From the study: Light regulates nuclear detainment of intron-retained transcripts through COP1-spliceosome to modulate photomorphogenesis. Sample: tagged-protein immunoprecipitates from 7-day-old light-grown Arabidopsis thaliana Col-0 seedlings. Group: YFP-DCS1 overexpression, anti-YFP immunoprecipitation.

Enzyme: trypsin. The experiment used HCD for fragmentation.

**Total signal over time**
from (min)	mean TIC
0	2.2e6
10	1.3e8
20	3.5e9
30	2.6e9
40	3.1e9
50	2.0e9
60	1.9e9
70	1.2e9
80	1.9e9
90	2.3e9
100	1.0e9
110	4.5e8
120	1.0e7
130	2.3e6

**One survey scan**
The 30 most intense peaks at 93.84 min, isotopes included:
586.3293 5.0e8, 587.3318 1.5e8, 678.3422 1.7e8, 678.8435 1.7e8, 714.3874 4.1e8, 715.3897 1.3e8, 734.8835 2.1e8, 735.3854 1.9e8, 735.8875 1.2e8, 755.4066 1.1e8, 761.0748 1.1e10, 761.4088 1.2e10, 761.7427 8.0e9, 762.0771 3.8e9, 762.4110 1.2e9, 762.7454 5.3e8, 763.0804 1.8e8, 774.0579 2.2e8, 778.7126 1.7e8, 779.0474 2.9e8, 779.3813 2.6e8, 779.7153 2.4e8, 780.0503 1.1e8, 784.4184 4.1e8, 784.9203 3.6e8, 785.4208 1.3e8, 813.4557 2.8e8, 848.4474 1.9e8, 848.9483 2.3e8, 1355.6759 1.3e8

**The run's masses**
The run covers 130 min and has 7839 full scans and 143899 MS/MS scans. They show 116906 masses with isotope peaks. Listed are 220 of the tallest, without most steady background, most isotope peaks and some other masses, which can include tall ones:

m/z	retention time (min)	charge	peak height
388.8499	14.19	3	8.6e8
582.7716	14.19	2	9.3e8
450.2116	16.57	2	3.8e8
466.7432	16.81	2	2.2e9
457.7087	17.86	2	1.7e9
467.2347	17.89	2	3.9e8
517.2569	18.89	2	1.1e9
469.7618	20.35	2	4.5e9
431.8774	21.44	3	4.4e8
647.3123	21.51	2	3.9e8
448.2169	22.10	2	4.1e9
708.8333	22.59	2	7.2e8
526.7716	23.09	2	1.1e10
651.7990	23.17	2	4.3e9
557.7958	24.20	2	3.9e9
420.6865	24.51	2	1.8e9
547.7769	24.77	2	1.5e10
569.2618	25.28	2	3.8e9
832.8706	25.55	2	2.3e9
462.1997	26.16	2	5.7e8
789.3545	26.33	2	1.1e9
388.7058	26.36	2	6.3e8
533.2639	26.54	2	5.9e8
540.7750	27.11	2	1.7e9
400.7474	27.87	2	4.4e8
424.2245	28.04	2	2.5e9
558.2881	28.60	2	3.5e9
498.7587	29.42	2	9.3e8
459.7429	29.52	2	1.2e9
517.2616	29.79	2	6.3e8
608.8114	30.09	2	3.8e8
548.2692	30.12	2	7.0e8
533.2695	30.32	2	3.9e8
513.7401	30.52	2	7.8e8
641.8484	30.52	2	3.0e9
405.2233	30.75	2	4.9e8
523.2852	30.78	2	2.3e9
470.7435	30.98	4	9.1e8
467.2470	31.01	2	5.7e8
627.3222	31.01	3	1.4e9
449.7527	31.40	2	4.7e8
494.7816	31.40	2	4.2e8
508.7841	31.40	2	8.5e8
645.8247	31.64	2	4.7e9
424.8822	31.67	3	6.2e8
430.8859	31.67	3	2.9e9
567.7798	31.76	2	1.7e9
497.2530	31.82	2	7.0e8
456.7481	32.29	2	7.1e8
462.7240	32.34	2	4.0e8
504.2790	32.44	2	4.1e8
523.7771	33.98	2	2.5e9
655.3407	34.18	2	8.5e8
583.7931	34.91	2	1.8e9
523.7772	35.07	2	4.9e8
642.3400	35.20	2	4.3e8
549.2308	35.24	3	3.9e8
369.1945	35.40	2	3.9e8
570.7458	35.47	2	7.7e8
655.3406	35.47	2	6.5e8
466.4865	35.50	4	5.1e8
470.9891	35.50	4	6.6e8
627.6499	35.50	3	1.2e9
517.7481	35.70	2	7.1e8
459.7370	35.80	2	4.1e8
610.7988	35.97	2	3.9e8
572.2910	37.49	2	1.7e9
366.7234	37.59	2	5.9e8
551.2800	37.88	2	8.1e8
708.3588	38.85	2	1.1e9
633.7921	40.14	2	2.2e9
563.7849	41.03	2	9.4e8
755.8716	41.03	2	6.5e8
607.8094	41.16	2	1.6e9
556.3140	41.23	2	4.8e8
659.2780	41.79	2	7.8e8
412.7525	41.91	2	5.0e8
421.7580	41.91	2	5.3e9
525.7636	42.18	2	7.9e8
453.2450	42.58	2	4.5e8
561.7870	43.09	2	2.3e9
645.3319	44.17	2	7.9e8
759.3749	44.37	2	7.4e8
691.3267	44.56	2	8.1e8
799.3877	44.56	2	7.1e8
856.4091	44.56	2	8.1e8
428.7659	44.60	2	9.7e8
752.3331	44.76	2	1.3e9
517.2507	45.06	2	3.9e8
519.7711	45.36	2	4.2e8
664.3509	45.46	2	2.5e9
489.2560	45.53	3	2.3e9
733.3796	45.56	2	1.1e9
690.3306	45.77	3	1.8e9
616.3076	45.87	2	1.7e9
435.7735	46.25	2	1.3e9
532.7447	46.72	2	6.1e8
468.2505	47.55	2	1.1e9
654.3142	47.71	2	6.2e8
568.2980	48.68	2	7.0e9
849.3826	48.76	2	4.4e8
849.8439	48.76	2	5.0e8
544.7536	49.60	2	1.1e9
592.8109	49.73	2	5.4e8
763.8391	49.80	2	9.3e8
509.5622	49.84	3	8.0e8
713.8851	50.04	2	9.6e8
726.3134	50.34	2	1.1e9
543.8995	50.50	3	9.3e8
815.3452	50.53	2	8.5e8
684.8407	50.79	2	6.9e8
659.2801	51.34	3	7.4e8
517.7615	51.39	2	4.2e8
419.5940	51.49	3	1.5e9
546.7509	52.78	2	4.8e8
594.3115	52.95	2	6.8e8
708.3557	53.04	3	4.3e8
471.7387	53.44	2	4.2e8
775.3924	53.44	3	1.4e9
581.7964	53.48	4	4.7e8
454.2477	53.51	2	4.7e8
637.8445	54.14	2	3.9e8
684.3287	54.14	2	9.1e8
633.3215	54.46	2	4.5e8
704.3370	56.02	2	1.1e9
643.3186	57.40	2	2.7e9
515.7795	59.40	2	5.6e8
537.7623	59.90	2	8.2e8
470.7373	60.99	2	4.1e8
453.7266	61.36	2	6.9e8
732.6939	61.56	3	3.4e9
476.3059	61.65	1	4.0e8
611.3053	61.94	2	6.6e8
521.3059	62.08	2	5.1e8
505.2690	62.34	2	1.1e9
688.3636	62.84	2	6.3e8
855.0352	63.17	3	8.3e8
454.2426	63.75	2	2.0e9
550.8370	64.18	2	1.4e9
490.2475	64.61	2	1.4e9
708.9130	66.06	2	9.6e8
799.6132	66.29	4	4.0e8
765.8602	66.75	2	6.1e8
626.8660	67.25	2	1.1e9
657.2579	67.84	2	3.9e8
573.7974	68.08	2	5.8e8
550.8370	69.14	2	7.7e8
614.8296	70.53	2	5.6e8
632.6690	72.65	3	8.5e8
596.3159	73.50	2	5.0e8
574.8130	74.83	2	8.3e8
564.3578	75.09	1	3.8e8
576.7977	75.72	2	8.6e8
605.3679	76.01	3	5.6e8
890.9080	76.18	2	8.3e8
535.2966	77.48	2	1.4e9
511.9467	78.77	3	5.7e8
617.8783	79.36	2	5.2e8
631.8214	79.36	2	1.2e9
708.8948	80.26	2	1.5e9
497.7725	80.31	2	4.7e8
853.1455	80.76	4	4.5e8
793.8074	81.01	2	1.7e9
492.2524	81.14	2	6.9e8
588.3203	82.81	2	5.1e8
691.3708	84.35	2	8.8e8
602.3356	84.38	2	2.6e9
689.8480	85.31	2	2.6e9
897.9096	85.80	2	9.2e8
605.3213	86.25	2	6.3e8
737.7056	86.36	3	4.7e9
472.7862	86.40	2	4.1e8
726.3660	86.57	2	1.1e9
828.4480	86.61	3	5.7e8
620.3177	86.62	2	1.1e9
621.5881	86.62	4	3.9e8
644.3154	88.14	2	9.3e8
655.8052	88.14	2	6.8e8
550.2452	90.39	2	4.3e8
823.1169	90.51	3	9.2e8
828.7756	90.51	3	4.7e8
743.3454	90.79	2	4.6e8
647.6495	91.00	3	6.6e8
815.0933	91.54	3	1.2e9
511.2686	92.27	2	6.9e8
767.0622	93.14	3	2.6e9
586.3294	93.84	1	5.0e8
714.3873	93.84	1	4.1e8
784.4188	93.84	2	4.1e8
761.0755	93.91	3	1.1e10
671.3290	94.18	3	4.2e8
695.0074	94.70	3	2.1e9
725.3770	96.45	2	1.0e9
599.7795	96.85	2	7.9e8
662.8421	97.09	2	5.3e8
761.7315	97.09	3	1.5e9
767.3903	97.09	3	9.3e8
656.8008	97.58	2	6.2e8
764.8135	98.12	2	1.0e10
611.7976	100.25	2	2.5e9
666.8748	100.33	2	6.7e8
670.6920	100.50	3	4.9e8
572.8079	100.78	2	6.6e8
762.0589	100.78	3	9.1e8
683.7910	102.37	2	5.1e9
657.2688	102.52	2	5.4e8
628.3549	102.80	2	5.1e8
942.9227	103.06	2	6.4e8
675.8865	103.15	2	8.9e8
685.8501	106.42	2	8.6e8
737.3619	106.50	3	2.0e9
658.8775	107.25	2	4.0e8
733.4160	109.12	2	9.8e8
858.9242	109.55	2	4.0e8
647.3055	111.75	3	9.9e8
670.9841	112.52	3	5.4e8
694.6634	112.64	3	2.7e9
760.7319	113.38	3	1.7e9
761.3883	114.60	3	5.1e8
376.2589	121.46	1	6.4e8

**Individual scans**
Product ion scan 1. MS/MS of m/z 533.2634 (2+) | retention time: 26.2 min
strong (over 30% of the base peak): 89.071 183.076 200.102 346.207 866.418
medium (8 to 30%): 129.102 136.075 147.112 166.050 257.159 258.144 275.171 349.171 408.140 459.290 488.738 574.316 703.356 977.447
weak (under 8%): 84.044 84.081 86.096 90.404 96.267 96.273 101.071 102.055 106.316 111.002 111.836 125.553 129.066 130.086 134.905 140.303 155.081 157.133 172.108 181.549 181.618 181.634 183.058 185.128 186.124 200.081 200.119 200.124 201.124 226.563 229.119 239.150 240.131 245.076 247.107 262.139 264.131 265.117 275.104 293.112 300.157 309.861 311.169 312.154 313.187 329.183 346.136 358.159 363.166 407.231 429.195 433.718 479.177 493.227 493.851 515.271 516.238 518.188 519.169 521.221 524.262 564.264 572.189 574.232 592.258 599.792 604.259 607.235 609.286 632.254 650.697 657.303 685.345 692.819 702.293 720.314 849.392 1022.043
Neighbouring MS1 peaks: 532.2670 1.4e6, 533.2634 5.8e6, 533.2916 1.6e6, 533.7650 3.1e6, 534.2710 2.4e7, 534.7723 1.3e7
Peptide call: AQYEDIAQK (0.99)
Peaks accounted for: 147.112 -> y1, 275.171 -> y2, 346.207 -> y3, 459.290 -> y4, 574.316 -> y5, 703.356 -> y6, 866.418 -> y7, 433.718 -> y7^2+, 200.102 -> b2, 363.166 -> b3, 607.235 -> b5, 720.314 -> b6, 129.102 -> y1-H2O, 130.086 -> y1-NH3, 257.159 -> y2-H2O, 258.144 -> y2-NH3, 329.183 -> y3-NH3, 685.345 -> y6-H2O, 849.392 -> y7-NH3, 977.447 -> y8-NH3, 488.738 -> y8-H2O^2+, 183.076 -> b2-NH3, 346.136 -> b3-NH3, 172.108 -> a2, 524.262 -> precursor-H2O^2+, 157.133 -> int(IA-CO), 185.128 -> int(IA), 201.124 -> int(DI-CO), 229.119 -> int(DI), 245.076 -> int(ED), 265.117 -> int(YE-CO), 275.104 -> int(YE-H2O), 293.112 -> int(YE), 300.157 -> int(DIA), 313.187 -> int(IAQ), 358.159 -> int(EDI), 408.140 -> int(YED), 429.195 -> int(EDIA), 521.221 -> int(YEDI), 84.044 -> E-H2O immonium, 84.081 -> K-NH3 immonium, 86.096 -> L/I immonium, 101.071 -> Q immonium, 102.055 -> E immonium, 136.075 -> Y immonium

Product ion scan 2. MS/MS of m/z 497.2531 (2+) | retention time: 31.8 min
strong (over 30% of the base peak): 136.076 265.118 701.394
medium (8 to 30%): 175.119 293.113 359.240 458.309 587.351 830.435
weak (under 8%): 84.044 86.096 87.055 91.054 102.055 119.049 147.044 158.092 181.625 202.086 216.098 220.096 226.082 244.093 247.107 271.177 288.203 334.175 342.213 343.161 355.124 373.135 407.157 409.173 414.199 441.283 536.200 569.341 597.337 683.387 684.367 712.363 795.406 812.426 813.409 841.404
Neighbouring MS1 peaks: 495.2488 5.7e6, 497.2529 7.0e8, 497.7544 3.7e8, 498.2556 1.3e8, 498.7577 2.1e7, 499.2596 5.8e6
Peptide call: YENEVALR (0.99)
Peaks accounted for: 175.119 -> y1, 288.203 -> y2, 359.240 -> y3, 458.309 -> y4, 587.351 -> y5, 701.394 -> y6, 830.435 -> y7, 293.113 -> b2, 407.157 -> b3, 536.200 -> b4, 158.092 -> y1-NH3, 271.177 -> y2-NH3, 342.213 -> y3-NH3, 441.283 -> y4-NH3, 569.341 -> y5-H2O, 683.387 -> y6-H2O, 684.367 -> y6-NH3, 812.426 -> y7-H2O, 813.409 -> y7-NH3, 265.118 -> a2, 216.098 -> int(EN-CO), 226.082 -> int(EN-H2O), 244.093 -> int(EN), 343.161 -> int(NEV), 355.124 -> int(ENE-H2O), 373.135 -> int(ENE), 414.199 -> int(NEVA), 84.044 -> E-H2O immonium, 86.096 -> L/I immonium, 87.055 -> N immonium, 102.055 -> E immonium, 136.076 -> Y immonium

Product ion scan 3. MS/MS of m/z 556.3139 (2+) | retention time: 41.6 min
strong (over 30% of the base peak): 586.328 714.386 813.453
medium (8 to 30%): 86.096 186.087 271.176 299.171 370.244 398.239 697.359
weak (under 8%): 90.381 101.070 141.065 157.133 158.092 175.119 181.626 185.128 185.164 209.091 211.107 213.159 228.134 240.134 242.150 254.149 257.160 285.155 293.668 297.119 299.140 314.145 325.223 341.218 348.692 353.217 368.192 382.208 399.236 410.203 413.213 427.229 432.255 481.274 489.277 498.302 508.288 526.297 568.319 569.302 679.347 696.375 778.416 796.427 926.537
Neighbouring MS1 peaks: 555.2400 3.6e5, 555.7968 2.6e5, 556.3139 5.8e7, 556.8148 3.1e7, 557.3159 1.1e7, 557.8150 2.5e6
Peptide call: QLGVNPQVTR (0.90)
Peaks accounted for: 175.119 -> y1, 714.386 -> y6, 813.453 -> y7, 242.150 -> b2, 299.171 -> b3, 398.239 -> b4, 158.092 -> y1-NH3, 696.375 -> y6-H2O, 697.359 -> y6-NH3, 348.692 -> y6-H2O^2+, 796.427 -> y7-NH3, 427.229 -> y8-NH3^2+, 101.070 -> a1, 271.176 -> a3, 370.244 -> a4, 228.134 -> int(QV), 368.192 -> int(GVNP), 86.096 -> L/I immonium

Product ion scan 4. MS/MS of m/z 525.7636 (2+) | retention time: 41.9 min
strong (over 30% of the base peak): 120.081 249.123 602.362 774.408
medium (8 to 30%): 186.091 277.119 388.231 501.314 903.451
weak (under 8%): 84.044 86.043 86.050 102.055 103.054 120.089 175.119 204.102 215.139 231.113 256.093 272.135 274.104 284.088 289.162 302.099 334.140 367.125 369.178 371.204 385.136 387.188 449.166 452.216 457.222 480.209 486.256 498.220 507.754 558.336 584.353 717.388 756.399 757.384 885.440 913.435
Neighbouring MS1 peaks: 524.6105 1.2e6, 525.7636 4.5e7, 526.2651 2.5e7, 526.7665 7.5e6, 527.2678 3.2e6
Peptide call: FEGDTLVNR (0.99)
Peaks accounted for: 175.119 -> y1, 289.162 -> y2, 388.231 -> y3, 501.314 -> y4, 602.362 -> y5, 717.388 -> y6, 774.408 -> y7, 903.451 -> y8, 277.119 -> b2, 334.140 -> b3, 449.166 -> b4, 272.135 -> y2-NH3, 371.204 -> y3-NH3, 584.353 -> y5-H2O, 756.399 -> y7-H2O, 757.384 -> y7-NH3, 885.440 -> y8-H2O, 249.123 -> a2, 215.139 -> int(TL), 256.093 -> int(GDT-H2O), 274.104 -> int(GDT), 284.088 -> int(EGD-H2O), 302.099 -> int(EGD), 387.188 -> int(GDTL), 84.044 -> E-H2O immonium, 102.055 -> E immonium, 120.081 -> F immonium

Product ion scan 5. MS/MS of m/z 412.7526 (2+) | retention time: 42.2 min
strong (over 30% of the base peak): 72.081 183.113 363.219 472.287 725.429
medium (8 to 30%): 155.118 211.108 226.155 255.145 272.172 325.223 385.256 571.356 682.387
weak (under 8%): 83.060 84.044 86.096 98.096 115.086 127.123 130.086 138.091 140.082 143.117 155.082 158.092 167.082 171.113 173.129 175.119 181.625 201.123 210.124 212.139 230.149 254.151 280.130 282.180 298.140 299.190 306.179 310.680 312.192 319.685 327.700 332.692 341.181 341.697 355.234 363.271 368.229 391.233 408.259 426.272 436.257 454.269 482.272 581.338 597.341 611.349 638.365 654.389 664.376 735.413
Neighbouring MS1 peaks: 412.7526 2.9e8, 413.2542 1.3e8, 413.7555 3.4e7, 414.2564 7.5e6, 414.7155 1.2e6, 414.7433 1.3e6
Peptide call: VAT[Dehydrated]VSLPR (0.90)
Peaks accounted for: 175.119 -> y1, 272.172 -> y2, 385.256 -> y3, 472.287 -> y4, 571.356 -> y5, 654.389 -> y6, 327.700 -> y6^2+, 725.429 -> y7, 363.219 -> y7^2+, 171.113 -> b2, 254.151 -> b3, 158.092 -> y1-NH3, 255.145 -> y2-NH3, 368.229 -> y3-NH3, 143.117 -> a2, 226.155 -> a3, 155.082 -> int(AT[Dehydrated]), 155.118 -> int(T[Dehydrated]V-CO), 173.129 -> int(SL-CO), 183.113 -> int(T[Dehydrated]V), 201.123 -> int(SL), 341.181 -> int(AT[Dehydrated]VS), 72.081 -> V immonium, 86.096 -> L/I immonium

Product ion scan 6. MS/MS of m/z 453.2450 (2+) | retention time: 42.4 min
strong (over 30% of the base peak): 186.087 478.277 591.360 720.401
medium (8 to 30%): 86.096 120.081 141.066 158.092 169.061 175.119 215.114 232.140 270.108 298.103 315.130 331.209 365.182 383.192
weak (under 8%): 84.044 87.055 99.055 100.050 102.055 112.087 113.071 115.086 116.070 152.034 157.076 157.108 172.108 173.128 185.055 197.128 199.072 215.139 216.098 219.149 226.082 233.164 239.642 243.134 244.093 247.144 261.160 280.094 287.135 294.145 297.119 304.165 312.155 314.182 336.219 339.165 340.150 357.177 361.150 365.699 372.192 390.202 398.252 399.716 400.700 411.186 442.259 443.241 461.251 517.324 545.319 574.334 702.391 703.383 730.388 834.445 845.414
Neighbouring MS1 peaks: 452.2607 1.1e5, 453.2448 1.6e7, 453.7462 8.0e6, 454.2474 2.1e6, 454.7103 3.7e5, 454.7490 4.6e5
Peptide call: ANELFVGR (0.99)
Peaks accounted for: 175.119 -> y1, 232.140 -> y2, 331.209 -> y3, 478.277 -> y4, 239.642 -> y4^2+, 591.360 -> y5, 720.401 -> y6, 834.445 -> y7, 186.087 -> b2, 315.130 -> b3, 157.108 -> y1-H2O, 215.114 -> y2-NH3, 314.182 -> y3-NH3, 461.251 -> y4-NH3, 574.334 -> y5-NH3, 702.391 -> y6-H2O, 703.383 -> y6-NH3, 169.061 -> b2-NH3, 297.119 -> b3-H2O, 298.103 -> b3-NH3, 411.186 -> b4-NH3, 158.092 -> a2, 287.135 -> a3, 215.139 -> int(EL-CO), 216.098 -> int(NE-CO), 219.149 -> int(FV-CO), 226.082 -> int(NE-H2O), 233.164 -> int(LF-CO), 243.134 -> int(EL), 244.093 -> int(NE), 247.144 -> int(FV), 261.160 -> int(LF), 304.165 -> int(FVG), 339.165 -> int(NEL-H2O), 357.177 -> int(NEL), 372.192 -> int(ELF-H2O), 390.202 -> int(ELF), 84.044 -> E-H2O immonium, 86.096 -> L/I immonium, 87.055 -> N immonium, 102.055 -> E immonium, 112.087 -> R-NH3 immonium, 120.081 -> F immonium

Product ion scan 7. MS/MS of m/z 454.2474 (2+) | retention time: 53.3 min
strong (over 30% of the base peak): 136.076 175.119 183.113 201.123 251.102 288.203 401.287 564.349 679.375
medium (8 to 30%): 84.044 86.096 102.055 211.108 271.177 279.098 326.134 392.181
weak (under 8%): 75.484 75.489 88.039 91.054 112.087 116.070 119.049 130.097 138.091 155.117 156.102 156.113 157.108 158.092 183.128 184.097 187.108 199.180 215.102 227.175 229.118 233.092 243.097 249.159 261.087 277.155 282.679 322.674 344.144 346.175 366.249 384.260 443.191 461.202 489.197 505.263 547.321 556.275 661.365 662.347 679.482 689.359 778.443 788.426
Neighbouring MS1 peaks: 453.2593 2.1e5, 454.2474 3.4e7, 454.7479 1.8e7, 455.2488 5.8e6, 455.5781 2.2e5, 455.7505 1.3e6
Peptide call: EVDYLLR (0.50) or EVDYLIR (0.50)
These differ only by I and L, which have the same mass.
Peaks accounted for (top candidate): 175.119 -> y1, 288.203 -> y2, 401.287 -> y3, 564.349 -> y4, 282.679 -> y4^2+, 679.375 -> y5, 778.443 -> y6, 229.118 -> b2, 344.144 -> b3, 157.108 -> y1-H2O, 158.092 -> y1-NH3, 271.177 -> y2-NH3, 384.260 -> y3-NH3, 547.321 -> y4-NH3, 661.365 -> y5-H2O, 662.347 -> y5-NH3, 211.108 -> b2-H2O, 326.134 -> b3-H2O, 489.197 -> b4-H2O, 102.055 -> a1, 201.123 -> a2, 187.108 -> int(VD-CO), 199.180 -> int(LL-CO), 215.102 -> int(VD), 227.175 -> int(LL), 249.159 -> int(YL-CO), 251.102 -> int(DY-CO), 277.155 -> int(YL), 279.098 -> int(DY), 392.181 -> int(DYL), 505.263 -> int(DYLL), 84.044 -> E-H2O immonium, 86.096 -> L/I immonium, 88.039 -> D immonium, 112.087 -> R-NH3 immonium, 136.076 -> Y immonium

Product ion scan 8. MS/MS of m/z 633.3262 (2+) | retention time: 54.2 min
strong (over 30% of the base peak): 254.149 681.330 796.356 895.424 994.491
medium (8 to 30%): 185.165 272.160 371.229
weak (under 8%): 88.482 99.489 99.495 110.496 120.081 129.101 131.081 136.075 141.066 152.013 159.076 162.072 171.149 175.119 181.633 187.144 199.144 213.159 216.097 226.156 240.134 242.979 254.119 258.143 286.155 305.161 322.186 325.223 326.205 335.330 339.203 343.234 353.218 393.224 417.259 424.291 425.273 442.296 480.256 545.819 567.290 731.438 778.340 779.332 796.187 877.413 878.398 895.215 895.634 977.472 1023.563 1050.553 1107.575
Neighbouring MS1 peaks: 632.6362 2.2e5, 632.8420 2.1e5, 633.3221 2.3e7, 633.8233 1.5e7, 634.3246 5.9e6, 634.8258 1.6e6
Peptide call: GTIVVDNSSAFR (0.99)
Peaks accounted for: 175.119 -> y1, 322.186 -> y2, 393.224 -> y3, 480.256 -> y4, 567.290 -> y5, 681.330 -> y6, 796.356 -> y7, 895.424 -> y8, 994.491 -> y9, 1107.575 -> y10, 159.076 -> b2, 272.160 -> b3, 371.229 -> b4, 305.161 -> y2-NH3, 778.340 -> y7-H2O, 779.332 -> y7-NH3, 877.413 -> y8-H2O, 878.398 -> y8-NH3, 977.472 -> y9-NH3, 141.066 -> b2-H2O, 254.149 -> b3-H2O, 353.218 -> b4-H2O, 131.081 -> a2, 343.234 -> a4, 171.149 -> int(VV-CO), 185.165 -> int(IV-CO), 199.144 -> int(VV), 213.159 -> int(IV), 120.081 -> F immonium

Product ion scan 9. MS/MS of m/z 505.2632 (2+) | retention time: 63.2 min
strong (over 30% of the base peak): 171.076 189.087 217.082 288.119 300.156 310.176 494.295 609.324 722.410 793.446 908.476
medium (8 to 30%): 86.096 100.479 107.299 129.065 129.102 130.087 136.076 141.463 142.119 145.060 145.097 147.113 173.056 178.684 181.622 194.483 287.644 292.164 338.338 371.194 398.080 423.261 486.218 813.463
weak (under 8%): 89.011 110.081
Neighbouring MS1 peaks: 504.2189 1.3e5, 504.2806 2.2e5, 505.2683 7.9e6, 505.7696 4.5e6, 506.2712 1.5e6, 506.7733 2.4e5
Peptide call: TDALDALYK (0.99)
Peaks accounted for: 147.113 -> y1, 310.176 -> y2, 423.261 -> y3, 494.295 -> y4, 609.324 -> y5, 722.410 -> y6, 793.446 -> y7, 908.476 -> y8, 217.082 -> b2, 288.119 -> b3, 129.102 -> y1-H2O, 130.087 -> y1-NH3, 292.164 -> y2-H2O, 189.087 -> a2, 300.156 -> int(DAL), 371.194 -> int(ALDA), 86.096 -> L/I immonium, 136.076 -> Y immonium

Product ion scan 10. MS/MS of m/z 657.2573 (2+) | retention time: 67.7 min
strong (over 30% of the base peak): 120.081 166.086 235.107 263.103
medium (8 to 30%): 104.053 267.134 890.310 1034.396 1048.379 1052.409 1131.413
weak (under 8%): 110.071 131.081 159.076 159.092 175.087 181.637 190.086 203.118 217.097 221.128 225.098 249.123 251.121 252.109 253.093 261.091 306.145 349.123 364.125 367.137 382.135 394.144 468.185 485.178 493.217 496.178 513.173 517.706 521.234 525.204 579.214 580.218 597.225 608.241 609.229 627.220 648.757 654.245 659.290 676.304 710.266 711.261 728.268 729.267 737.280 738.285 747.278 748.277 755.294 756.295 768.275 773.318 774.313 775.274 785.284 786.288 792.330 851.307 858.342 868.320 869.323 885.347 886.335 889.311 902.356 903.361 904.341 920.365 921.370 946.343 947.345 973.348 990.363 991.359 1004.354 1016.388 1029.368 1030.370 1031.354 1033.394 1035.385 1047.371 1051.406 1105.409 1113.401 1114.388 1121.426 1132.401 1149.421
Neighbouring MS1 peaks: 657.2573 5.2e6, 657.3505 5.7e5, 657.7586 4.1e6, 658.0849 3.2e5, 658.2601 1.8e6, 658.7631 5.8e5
Peptide call: DFMEDHNTGTF (0.99)
Peaks accounted for: 166.086 -> y1, 267.134 -> y2, 676.304 -> y6, 920.365 -> y8, 1051.406 -> y9, 263.103 -> b2, 394.144 -> b3, 775.274 -> b6, 889.311 -> b7, 990.363 -> b8, 1047.371 -> b9, 249.123 -> y2-H2O, 306.145 -> y3-H2O, 521.234 -> y5-H2O, 659.290 -> y6-NH3, 773.318 -> y7-H2O, 774.313 -> y7-NH3, 902.356 -> y8-H2O, 903.361 -> y8-NH3, 1033.394 -> y9-H2O, 1034.396 -> y9-NH3, 517.706 -> y9-NH3^2+, 973.348 -> b8-NH3, 1029.368 -> b9-H2O, 1030.370 -> b9-NH3, 1131.413 -> b10-NH3, 235.107 -> a2, 747.278 -> a6, 648.757 -> precursor-NH3^2+, 131.081 -> int(TG-CO), 159.076 -> int(TG), 225.098 -> int(DH-CO), 252.109 -> int(HN), 253.093 -> int(DH), 261.091 -> int(ME), 364.125 -> int(EDH-H2O), 367.137 -> int(DHN), 382.135 -> int(EDH), 468.185 -> int(DHNT), 496.178 -> int(EDHN), 513.173 -> int(MEDH), 104.053 -> M immonium, 110.071 -> H immonium, 120.081 -> F immonium

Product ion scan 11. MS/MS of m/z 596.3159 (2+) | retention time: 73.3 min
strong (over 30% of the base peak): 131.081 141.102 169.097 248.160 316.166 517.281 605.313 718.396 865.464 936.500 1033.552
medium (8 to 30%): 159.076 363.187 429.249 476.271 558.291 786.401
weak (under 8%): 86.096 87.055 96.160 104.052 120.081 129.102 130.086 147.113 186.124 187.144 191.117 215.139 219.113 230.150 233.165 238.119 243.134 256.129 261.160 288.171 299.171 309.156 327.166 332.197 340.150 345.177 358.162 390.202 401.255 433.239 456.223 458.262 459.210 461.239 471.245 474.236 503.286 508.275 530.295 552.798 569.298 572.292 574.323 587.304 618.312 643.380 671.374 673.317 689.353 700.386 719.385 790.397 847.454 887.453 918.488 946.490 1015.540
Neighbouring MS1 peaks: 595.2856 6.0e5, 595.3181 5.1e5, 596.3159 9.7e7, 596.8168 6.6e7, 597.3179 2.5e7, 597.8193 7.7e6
Peptide call: SAPAFIELDTK (0.99)
Peaks accounted for: 147.113 -> y1, 248.160 -> y2, 363.187 -> y3, 476.271 -> y4, 605.313 -> y5, 718.396 -> y6, 865.464 -> y7, 433.239 -> y7^2+, 936.500 -> y8, 1033.552 -> y9, 517.281 -> y9^2+, 552.798 -> y10^2+, 159.076 -> b2, 256.129 -> b3, 327.166 -> b4, 474.236 -> b5, 129.102 -> y1-H2O, 130.086 -> y1-NH3, 230.150 -> y2-H2O, 345.177 -> y3-H2O, 458.262 -> y4-H2O, 700.386 -> y6-H2O, 847.454 -> y7-H2O, 918.488 -> y8-H2O, 1015.540 -> y9-H2O, 508.275 -> y9-H2O^2+, 238.119 -> b3-H2O, 309.156 -> b4-H2O, 456.223 -> b5-H2O, 131.081 -> a2, 299.171 -> a4, 141.102 -> int(AP-CO), 169.097 -> int(AP), 191.117 -> int(AF-CO), 215.139 -> int(IE-CO), 219.113 -> int(AF), 233.165 -> int(FI-CO), 243.134 -> int(IE), 261.160 -> int(FI), 316.166 -> int(PAF), 332.197 -> int(AFI), 340.150 -> int(ELD-H2O), 358.162 -> int(ELD), 390.202 -> int(FIE), 429.249 -> int(PAFI), 459.210 -> int(ELDT), 461.239 -> int(AFIE), 471.245 -> int(IELD), 503.286 -> int(FIEL), 558.291 -> int(PAFIE), 671.374 -> int(PAFIEL), 86.096 -> L/I immonium, 120.081 -> F immonium

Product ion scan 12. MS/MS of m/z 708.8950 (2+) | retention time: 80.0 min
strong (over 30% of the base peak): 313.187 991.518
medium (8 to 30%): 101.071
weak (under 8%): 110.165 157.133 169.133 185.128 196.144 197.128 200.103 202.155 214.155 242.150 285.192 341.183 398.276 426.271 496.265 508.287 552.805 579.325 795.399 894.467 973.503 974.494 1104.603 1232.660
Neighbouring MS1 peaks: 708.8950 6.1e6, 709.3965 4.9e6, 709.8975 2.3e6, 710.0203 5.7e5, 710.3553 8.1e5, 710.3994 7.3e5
Peptide call: IAQIPVSEAYLGR (0.99)
Peaks accounted for: 508.287 -> y4, 579.325 -> y5, 795.399 -> y7, 894.467 -> y8, 991.518 -> y9, 496.265 -> y9^2+, 1104.603 -> y10, 552.805 -> y10^2+, 1232.660 -> y11, 185.128 -> b2, 313.187 -> b3, 426.271 -> b4, 973.503 -> y9-H2O, 974.494 -> y9-NH3, 157.133 -> a2, 285.192 -> a3, 398.276 -> a4, 169.133 -> int(PV-CO), 197.128 -> int(PV), 200.103 -> int(AQ), 214.155 -> int(QI-CO), 242.150 -> int(QI), 101.071 -> Q immonium

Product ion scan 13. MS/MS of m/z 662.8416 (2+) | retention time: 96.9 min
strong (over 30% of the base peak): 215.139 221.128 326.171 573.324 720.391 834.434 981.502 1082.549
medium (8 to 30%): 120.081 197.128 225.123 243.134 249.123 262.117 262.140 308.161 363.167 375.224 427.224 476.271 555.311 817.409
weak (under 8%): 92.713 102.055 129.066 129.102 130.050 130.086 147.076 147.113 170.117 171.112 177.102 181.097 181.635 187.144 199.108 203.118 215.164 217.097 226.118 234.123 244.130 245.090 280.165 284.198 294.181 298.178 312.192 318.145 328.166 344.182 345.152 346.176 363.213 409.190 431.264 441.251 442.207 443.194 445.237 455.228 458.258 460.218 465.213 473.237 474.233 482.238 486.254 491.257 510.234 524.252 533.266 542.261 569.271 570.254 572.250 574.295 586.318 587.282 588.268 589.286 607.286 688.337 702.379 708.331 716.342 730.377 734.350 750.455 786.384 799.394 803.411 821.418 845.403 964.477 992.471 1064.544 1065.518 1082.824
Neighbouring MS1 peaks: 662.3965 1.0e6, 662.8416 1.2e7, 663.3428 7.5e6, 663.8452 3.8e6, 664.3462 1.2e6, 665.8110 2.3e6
Peptide call: EITFNFPTIDK (0.99)
Peaks accounted for: 147.113 -> y1, 262.140 -> y2, 375.224 -> y3, 476.271 -> y4, 573.324 -> y5, 720.391 -> y6, 834.434 -> y7, 981.502 -> y8, 1082.549 -> y9, 243.134 -> b2, 344.182 -> b3, 129.102 -> y1-H2O, 130.086 -> y1-NH3, 244.130 -> y2-H2O, 458.258 -> y4-H2O, 555.311 -> y5-H2O, 702.379 -> y6-H2O, 817.409 -> y7-NH3, 964.477 -> y8-NH3, 1064.544 -> y9-H2O, 1065.518 -> y9-NH3, 533.266 -> y9-NH3^2+, 225.123 -> b2-H2O, 326.171 -> b3-H2O, 473.237 -> b4-H2O, 587.282 -> b5-H2O, 588.268 -> b5-NH3, 734.350 -> b6-H2O, 102.055 -> a1, 215.139 -> a2, 171.112 -> int(PT-CO), 181.097 -> int(PT-H2O), 199.108 -> int(PT), 221.128 -> int(TF-CO), 234.123 -> int(FN-CO), 249.123 -> int(TF), 262.117 -> int(FN), 294.181 -> int(PTI-H2O), 312.192 -> int(PTI), 328.166 -> int(FPT-H2O), 345.152 -> int(TFN-H2O), 346.176 -> int(FPT), 363.167 -> int(TFN), 460.218 -> int(NFPT), 510.234 -> int(TFNF), 120.081 -> F immonium

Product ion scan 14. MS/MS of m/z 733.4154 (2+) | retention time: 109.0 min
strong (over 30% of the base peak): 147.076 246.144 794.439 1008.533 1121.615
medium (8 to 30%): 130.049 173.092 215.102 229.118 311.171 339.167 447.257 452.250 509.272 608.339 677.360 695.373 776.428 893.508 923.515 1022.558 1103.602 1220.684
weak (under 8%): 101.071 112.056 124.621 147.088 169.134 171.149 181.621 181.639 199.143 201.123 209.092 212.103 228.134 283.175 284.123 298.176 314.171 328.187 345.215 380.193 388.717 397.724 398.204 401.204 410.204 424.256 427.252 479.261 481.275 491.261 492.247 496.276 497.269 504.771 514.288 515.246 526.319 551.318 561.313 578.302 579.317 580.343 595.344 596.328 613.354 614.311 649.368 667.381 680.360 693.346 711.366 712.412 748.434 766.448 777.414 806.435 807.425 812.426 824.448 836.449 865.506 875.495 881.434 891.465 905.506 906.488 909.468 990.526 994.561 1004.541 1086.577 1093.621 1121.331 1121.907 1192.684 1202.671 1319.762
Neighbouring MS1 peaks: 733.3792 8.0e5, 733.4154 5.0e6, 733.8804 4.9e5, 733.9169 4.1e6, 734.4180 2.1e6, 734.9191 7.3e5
Peptide call: VPTPNVSVVDLVVQ (0.90) or PVTPNVSVVDLVVQ (0.05)
The order of two neighbouring residues is in doubt.
Peaks accounted for (top candidate): 147.076 -> y1, 246.144 -> y2, 345.215 -> y3, 298.176 -> b3, 509.272 -> b5, 608.339 -> b6, 695.373 -> b7, 794.439 -> b8, 893.508 -> b9, 1008.533 -> b10, 1121.615 -> b11, 1220.684 -> b12, 1319.762 -> b13, 130.049 -> y1-NH3, 228.134 -> y2-H2O, 229.118 -> y2-NH3, 328.187 -> y3-NH3, 491.261 -> b5-H2O, 492.247 -> b5-NH3, 677.360 -> b7-H2O, 776.428 -> b8-H2O, 777.414 -> b8-NH3, 875.495 -> b9-H2O, 990.526 -> b10-H2O, 1103.602 -> b11-H2O, 1202.671 -> b12-H2O, 169.134 -> a2, 481.275 -> a5, 580.343 -> a6, 766.448 -> a8, 865.506 -> a9, 1093.621 -> a11, 1192.684 -> a12, 171.149 -> int(VV-CO), 199.143 -> int(VV), 212.103 -> int(PN), 215.102 -> int(VD), 311.171 -> int(PNV), 314.171 -> int(VVD), 398.204 -> int(PNVS), 401.204 -> int(SVVD), 410.204 -> int(PTPN), 427.252 -> int(VVDL), 497.269 -> int(PNVSV), 101.071 -> Q immonium

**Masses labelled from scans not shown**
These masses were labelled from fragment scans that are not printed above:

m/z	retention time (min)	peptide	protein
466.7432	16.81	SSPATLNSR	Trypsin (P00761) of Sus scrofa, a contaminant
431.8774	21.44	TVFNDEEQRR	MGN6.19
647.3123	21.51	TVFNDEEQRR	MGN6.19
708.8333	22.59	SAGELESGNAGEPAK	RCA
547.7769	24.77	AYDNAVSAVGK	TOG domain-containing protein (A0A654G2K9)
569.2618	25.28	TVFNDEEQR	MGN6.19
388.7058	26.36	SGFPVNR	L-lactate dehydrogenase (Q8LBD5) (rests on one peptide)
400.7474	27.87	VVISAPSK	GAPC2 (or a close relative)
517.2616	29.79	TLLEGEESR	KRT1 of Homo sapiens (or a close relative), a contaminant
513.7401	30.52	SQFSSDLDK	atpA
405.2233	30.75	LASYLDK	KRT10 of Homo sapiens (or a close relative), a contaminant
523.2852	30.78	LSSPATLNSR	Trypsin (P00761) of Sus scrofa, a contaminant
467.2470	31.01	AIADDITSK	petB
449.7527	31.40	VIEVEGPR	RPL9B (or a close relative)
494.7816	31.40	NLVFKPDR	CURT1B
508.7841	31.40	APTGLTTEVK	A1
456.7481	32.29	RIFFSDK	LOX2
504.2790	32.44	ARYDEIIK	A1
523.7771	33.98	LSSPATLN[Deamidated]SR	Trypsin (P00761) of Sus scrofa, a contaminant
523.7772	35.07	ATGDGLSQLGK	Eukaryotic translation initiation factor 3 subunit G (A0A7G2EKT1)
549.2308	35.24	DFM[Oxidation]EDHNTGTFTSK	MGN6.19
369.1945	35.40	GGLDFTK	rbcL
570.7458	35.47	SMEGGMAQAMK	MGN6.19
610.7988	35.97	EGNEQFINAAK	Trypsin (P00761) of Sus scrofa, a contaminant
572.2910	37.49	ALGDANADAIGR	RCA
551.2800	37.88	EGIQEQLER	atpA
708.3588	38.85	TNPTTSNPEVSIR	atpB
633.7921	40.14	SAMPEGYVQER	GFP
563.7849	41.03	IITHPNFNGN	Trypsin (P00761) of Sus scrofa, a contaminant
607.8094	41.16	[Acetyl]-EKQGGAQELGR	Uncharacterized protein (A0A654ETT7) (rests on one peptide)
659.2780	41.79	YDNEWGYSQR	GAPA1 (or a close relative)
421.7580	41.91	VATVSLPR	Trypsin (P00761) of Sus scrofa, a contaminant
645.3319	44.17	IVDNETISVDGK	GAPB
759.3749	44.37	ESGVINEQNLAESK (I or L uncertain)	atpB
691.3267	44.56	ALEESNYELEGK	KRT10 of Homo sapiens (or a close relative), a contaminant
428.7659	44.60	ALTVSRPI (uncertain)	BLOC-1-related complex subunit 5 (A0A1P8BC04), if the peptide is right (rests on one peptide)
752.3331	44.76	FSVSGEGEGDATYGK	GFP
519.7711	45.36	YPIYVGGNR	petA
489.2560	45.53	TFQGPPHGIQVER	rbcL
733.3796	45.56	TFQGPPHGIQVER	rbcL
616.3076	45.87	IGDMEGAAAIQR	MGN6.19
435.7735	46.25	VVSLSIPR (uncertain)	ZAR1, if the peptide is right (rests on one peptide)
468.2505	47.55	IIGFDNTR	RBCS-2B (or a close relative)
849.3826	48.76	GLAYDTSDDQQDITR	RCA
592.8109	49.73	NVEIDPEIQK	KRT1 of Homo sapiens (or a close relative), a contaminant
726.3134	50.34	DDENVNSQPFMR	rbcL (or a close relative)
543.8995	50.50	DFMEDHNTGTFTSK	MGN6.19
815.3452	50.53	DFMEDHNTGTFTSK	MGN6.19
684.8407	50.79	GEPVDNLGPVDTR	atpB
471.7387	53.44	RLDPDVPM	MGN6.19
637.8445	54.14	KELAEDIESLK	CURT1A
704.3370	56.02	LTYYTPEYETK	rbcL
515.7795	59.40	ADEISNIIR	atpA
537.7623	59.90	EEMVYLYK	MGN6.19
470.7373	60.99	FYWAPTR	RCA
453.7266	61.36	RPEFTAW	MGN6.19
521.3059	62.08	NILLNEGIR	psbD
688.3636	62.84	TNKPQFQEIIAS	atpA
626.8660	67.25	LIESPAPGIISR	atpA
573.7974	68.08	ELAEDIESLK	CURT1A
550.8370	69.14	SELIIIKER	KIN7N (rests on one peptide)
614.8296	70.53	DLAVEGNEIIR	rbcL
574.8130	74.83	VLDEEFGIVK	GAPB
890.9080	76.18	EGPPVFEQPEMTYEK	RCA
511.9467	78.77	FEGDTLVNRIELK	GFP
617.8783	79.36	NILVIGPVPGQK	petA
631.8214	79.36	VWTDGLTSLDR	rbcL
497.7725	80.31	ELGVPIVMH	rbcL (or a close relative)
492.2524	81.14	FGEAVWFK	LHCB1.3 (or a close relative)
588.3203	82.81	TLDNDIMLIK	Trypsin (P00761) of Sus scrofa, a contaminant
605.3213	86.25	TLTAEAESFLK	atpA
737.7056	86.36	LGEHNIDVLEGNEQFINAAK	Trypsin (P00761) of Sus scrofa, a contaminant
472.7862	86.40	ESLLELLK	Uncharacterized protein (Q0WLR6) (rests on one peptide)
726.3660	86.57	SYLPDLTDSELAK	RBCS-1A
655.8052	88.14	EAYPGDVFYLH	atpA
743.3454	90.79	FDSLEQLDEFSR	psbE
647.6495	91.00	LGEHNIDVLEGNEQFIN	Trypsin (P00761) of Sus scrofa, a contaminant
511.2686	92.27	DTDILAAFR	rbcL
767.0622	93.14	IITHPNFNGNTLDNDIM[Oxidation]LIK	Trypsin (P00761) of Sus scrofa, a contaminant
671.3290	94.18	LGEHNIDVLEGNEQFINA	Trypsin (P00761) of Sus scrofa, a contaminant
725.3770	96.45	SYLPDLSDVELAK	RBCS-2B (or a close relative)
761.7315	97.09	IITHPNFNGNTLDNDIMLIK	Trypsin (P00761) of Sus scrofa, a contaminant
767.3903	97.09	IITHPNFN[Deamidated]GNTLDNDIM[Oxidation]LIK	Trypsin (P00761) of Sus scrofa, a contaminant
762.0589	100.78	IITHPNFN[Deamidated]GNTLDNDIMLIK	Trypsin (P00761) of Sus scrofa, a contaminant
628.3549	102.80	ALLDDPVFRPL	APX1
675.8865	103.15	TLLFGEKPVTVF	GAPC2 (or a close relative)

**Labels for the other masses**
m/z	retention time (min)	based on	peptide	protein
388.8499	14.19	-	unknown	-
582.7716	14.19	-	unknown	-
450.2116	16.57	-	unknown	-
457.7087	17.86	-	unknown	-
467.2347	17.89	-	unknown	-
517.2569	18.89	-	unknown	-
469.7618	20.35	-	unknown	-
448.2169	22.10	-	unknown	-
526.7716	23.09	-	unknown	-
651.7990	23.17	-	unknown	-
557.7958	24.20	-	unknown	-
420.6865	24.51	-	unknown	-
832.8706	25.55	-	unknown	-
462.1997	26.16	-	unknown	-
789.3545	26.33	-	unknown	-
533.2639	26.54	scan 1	AQYEDIAQK	KRT1 of Homo sapiens (or a close relative), a contaminant
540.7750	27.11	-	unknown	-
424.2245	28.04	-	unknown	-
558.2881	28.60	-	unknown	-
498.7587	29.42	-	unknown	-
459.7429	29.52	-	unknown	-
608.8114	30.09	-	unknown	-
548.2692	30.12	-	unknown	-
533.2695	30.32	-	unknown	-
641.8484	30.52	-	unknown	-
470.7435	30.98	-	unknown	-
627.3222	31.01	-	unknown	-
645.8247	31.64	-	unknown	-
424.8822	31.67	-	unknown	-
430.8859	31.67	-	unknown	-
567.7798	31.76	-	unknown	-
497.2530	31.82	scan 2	YENEVALR	KRT10 of Homo sapiens (or a close relative), a contaminant
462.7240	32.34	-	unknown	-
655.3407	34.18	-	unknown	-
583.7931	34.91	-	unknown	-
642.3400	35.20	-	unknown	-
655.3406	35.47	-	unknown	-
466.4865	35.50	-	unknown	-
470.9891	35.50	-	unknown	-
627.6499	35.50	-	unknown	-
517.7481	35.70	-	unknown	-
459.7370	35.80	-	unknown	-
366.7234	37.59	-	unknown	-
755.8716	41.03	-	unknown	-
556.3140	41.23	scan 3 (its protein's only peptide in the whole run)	QLGVNPQVTR	At4g19520 (rests on one peptide)
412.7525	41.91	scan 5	VAT[Dehydrated]VSLPR	Trypsin (P00761) of Sus scrofa, a contaminant
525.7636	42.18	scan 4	FEGDTLVNR	GFP
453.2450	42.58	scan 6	ANELFVGR	PSBS
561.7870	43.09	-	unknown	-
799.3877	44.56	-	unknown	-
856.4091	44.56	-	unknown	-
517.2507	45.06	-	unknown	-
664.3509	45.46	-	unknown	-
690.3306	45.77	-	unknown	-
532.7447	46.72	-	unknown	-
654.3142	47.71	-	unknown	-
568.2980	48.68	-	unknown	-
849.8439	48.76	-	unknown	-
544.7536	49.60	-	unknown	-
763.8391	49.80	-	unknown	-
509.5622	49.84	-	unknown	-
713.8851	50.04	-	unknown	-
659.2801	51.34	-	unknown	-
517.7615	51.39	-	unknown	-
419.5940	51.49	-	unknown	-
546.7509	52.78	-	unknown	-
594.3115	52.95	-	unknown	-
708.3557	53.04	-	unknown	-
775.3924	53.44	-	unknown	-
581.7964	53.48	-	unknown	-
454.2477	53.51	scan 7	EVDYLLR (I or L uncertain)	RBCS-2B (or a close relative)
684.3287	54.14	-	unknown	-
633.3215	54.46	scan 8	GTIVVDNSSAFR	aspartate-semialdehyde dehydrogenase (A0A7G2DQT5)
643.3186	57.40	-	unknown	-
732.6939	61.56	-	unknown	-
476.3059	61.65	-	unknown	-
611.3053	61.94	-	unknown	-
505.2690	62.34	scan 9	TDALDALYK	EMB3003
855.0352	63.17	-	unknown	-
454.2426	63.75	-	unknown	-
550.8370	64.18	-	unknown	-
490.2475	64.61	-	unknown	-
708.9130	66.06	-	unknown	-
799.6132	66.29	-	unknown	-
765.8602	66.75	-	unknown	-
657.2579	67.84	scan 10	DFMEDHNTGTF	MGN6.19
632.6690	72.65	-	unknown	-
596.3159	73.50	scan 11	SAPAFIELDTK	atpB
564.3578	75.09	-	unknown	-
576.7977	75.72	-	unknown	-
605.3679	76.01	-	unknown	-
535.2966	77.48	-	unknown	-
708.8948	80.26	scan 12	IAQIPVSEAYLGR	atpA
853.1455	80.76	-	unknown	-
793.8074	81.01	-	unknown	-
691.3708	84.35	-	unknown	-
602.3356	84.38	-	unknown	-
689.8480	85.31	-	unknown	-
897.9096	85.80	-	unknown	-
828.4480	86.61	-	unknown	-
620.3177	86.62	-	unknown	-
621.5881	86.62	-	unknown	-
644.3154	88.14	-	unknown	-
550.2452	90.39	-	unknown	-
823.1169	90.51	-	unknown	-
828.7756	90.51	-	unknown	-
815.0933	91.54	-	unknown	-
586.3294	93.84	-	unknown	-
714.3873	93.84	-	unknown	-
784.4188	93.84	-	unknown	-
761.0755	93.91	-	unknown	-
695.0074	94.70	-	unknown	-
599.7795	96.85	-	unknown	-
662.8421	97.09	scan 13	EITFNFPTIDK	rbcL
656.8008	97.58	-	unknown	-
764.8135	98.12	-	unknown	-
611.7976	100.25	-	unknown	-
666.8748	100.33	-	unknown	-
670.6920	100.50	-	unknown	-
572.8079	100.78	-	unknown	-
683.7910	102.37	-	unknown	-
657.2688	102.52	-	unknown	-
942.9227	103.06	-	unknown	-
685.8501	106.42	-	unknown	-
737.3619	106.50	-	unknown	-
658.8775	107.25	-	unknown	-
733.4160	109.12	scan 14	VPTPNVSVVDLVVQ	GAPA1 (or a close relative)
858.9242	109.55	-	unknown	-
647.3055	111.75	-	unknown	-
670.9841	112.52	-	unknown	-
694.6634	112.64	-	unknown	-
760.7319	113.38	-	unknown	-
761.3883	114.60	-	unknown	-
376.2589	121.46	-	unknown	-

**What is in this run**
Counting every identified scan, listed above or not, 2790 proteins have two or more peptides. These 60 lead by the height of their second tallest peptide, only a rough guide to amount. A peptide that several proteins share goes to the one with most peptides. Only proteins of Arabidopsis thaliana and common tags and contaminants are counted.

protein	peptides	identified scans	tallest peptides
Trypsin (P00761, Sus scrofa), a common contaminant	47	338	5.3e9 4.7e9 3.2e9
Nucleic acid-binding protein (MGN6.19, F4JXC2)	65	324	3.8e9 1.7e9 9.3e8
Green fluorescent protein (GFP, P42212, Aequorea victoria)	35	137	2.2e9 1.7e9 1.3e9
Ribulose bisphosphate carboxylase large chain (rbcL, O03042)	69	280	2.3e9 1.2e9 1.1e9
ATP synthase subunit alpha, chloroplastic (atpA, P56757)	78	233	1.5e9 1.1e9 8.1e8
Ribulose bisphosphate carboxylase small subunit 2B, chloroplastic (RBCS-2B, P10797) (or a close relative)	28	92	1.1e9 1.0e9 4.7e8
Glyceraldehyde-3-phosphate dehydrogenase GAPA1, chloroplastic (GAPA1, P25856)	61	190	9.8e8 8.8e8 7.8e8
Elongation factor 1-alpha 1 (A1, P0DH99)	42	117	1.1e9 8.5e8 4.1e8
Ribulose bisphosphate carboxylase/oxygenase activase, chloroplastic (RCA, P10896)	91	322	1.7e9 8.3e8 7.2e8
Glyceraldehyde-3-phosphate dehydrogenase GAPB, chloroplastic (GAPB, P25857)	36	112	8.3e8 7.9e8 3.2e8
ATP synthase subunit beta, chloroplastic (atpB, P19366)	84	272	1.1e9 7.4e8 6.9e8
Keratin, type I cytoskeletal 10 (KRT10, P13645, Homo sapiens), a common contaminant	53	170	8.1e8 7.0e8 4.9e8
Keratin, type II cytoskeletal 1 (KRT1, P04264, Homo sapiens), a common contaminant	75	246	6.3e8 5.9e8 5.4e8
Glyceraldehyde-3-phosphate dehydrogenase GAPC2, cytosolic (GAPC2, Q9FX54)	60	161	8.9e8 4.4e8 2.8e8
Cytochrome f (petA, P56771)	32	85	5.2e8 4.2e8 2.5e8
Protein CURVATURE THYLAKOID 1A, chloroplastic (CURT1A, O04616)	12	42	5.8e8 3.9e8 7.7e7
Chlorophyll a-b binding protein 1, chloroplastic (LHCB1.3, P04778)	32	71	6.9e8 3.6e8 2.9e8
Ribulose bisphosphate carboxylase small subunit 1A, chloroplastic (RBCS-1A, P10795)	18	50	1.1e9 3.6e8 3.5e8
Protein PLASTID TRANSCRIPTIONALLY ACTIVE 16, chloroplastic (PTAC16, Q9STF2)	59	157	3.7e8 3.1e8 2.9e8
Plasma membrane-associated cation-binding protein 1 (PCAP1, Q96262)	21	71	3.8e8 3.1e8 2.5e8
Chlorophyll a-b binding protein CP26, chloroplastic (LHCB5, Q9XF89)	28	66	3.2e8 3.0e8 2.2e8
L-ascorbate peroxidase 1, cytosolic (APX1, Q05431)	36	112	5.1e8 2.8e8 2.2e8
Keratin, type I cytoskeletal 9 (KRT9, P35527, Homo sapiens), a common contaminant	38	153	2.8e8 2.6e8 2.5e8
Transketolase-1, chloroplastic (TKL-1, Q8RWV0)	43	118	2.2e9 2.4e8 1.6e8
ATP synthase gamma chain 1, chloroplastic (ATPC1, Q01908)	39	98	3.5e8 2.4e8 2.2e8
Photosystem II CP43 reaction center protein (psbC, P56778)	32	88	2.7e8 2.4e8 1.2e8
Catalase-2 (CAT2, P25819)	46	129	3.4e8 2.2e8 9.7e7
ATP synthase subunit delta, chloroplastic (ATPD, Q9SSS9)	29	76	3.8e8 2.2e8 1.7e8
Glutamine synthetase, chloroplastic/mitochondrial (GLN2, Q43127)	27	76	2.5e8 2.2e8 7.8e7
Oxygen-evolving enhancer protein 2-1, chloroplastic (PSBP1, Q42029)	7	25	2.3e8 2.2e8 5.3e7
Large ribosomal subunit protein uL6z/uL6y (RPL9B, P49209)	26	105	4.7e8 2.0e8 1.3e8
Beta carbonic anhydrase 2, chloroplastic (BCA2, P42737)	26	68	3.3e8 2.0e8 1.4e8
Heat shock 70 kDa protein 1 (HSP70-1, P22953)	58	172	2.0e8 1.9e8 1.2e8
Tubulin alpha-2 chain (TUBA2, B9DGT7)	36	100	4.3e8 1.9e8 1.8e8
hypothetical protein (AT9943_LOCUS19623, A0A7G2FBV7)	29	66	2.2e8 1.7e8 1.3e8
Small ribosomal subunit protein uS11z (RPS14A, Q9SIH0)	18	46	2.3e8 1.7e8 1.3e8
Small ribosomal subunit protein uS2c (rps2, P56797)	13	36	2.0e8 1.6e8 5.8e7
Beta carbonic anhydrase 1, chloroplastic (BCA1, P27140)	10	36	2.3e8 1.6e8 1.5e8
Actin-8 (ACT8, Q96293) (or a close relative)	42	105	1.8e8 1.5e8 1.2e8
Photosystem II 10 kDa polypeptide, chloroplastic (PSBR, P27202)	12	44	3.5e8 1.5e8 5.5e7
Cytochrome b6 (petB, P56773)	7	14	5.7e8 1.5e8 1.1e8
Small ribosomal subunit protein uS3c (rps3, P56798)	16	42	1.4e8 1.4e8 1.3e8
Heat shock protein 90-2 (HSP90-2, P55737)	50	149	1.7e8 1.3e8 8.5e7
Keratin, type II cytoskeletal 2 epidermal (KRT2, P35908, Homo sapiens), a common contaminant	44	137	1.6e8 1.3e8 9.6e7
Patellin-1 (PATL1, Q56WK6)	50	129	2.5e8 1.3e8 9.3e7
Photosystem II CP47 reaction center protein (psbB, P56777)	36	82	1.8e8 1.3e8 1.3e8
Phosphoribulokinase, chloroplastic (At1g32060, P25697)	29	68	1.3e8 1.3e8 7.8e7
ATP synthase subunit b, chloroplastic (atpF, P56759)	19	61	3.4e8 1.3e8 9.1e7
Large ribosomal subunit protein uL5z (RPL11A, P42795) (or a close relative)	11	32	1.3e8 1.3e8 7.5e7
Cytochrome b6-f complex iron-sulfur subunit, chloroplastic (petC, Q9ZR03)	28	74	1.7e8 1.2e8 9.4e7
Small ribosomal subunit protein uS8z/uS8w (RPS15AA, P42798)	20	61	1.6e8 1.2e8 8.6e7
Probable ribose-5-phosphate isomerase 3, chloroplastic (RPI3, Q9S726)	22	41	1.3e8 1.2e8 3.5e7
Protein CURVATURE THYLAKOID 1B, chloroplastic (CURT1B, Q8LCA1)	12	26	4.2e8 1.2e8 1.0e8
Elongation factor Tu, chloroplastic (TUFA, P17745)	35	115	3.2e8 1.1e8 9.4e7
5-methyltetrahydropteroyltriglutamate--homocysteine methyltransferase 1 (MS1, O50008)	43	113	1.1e8 1.1e8 1.0e8
Eukaryotic initiation factor 4A-2 (TIF4A-2, P41377)	27	89	1.3e8 1.1e8 9.3e7
ADP,ATP carrier protein 1, mitochondrial (AAC1, P31167)	18	59	1.2e8 1.1e8 9.3e7
Ubiquitin-ribosomal protein eL40z fusion protein (RPL40A, B9DHA6) (or a close relative)	10	56	7.3e8 1.1e8 1.3e7
Oxygen-evolving enhancer protein 3-1, chloroplastic (PSBQ1, Q9XFT3)	11	31	5.2e8 1.1e8 8.3e7
Calmodulin-1 (CAM1, P0DH95)	10	28	1.2e8 1.1e8 3.6e7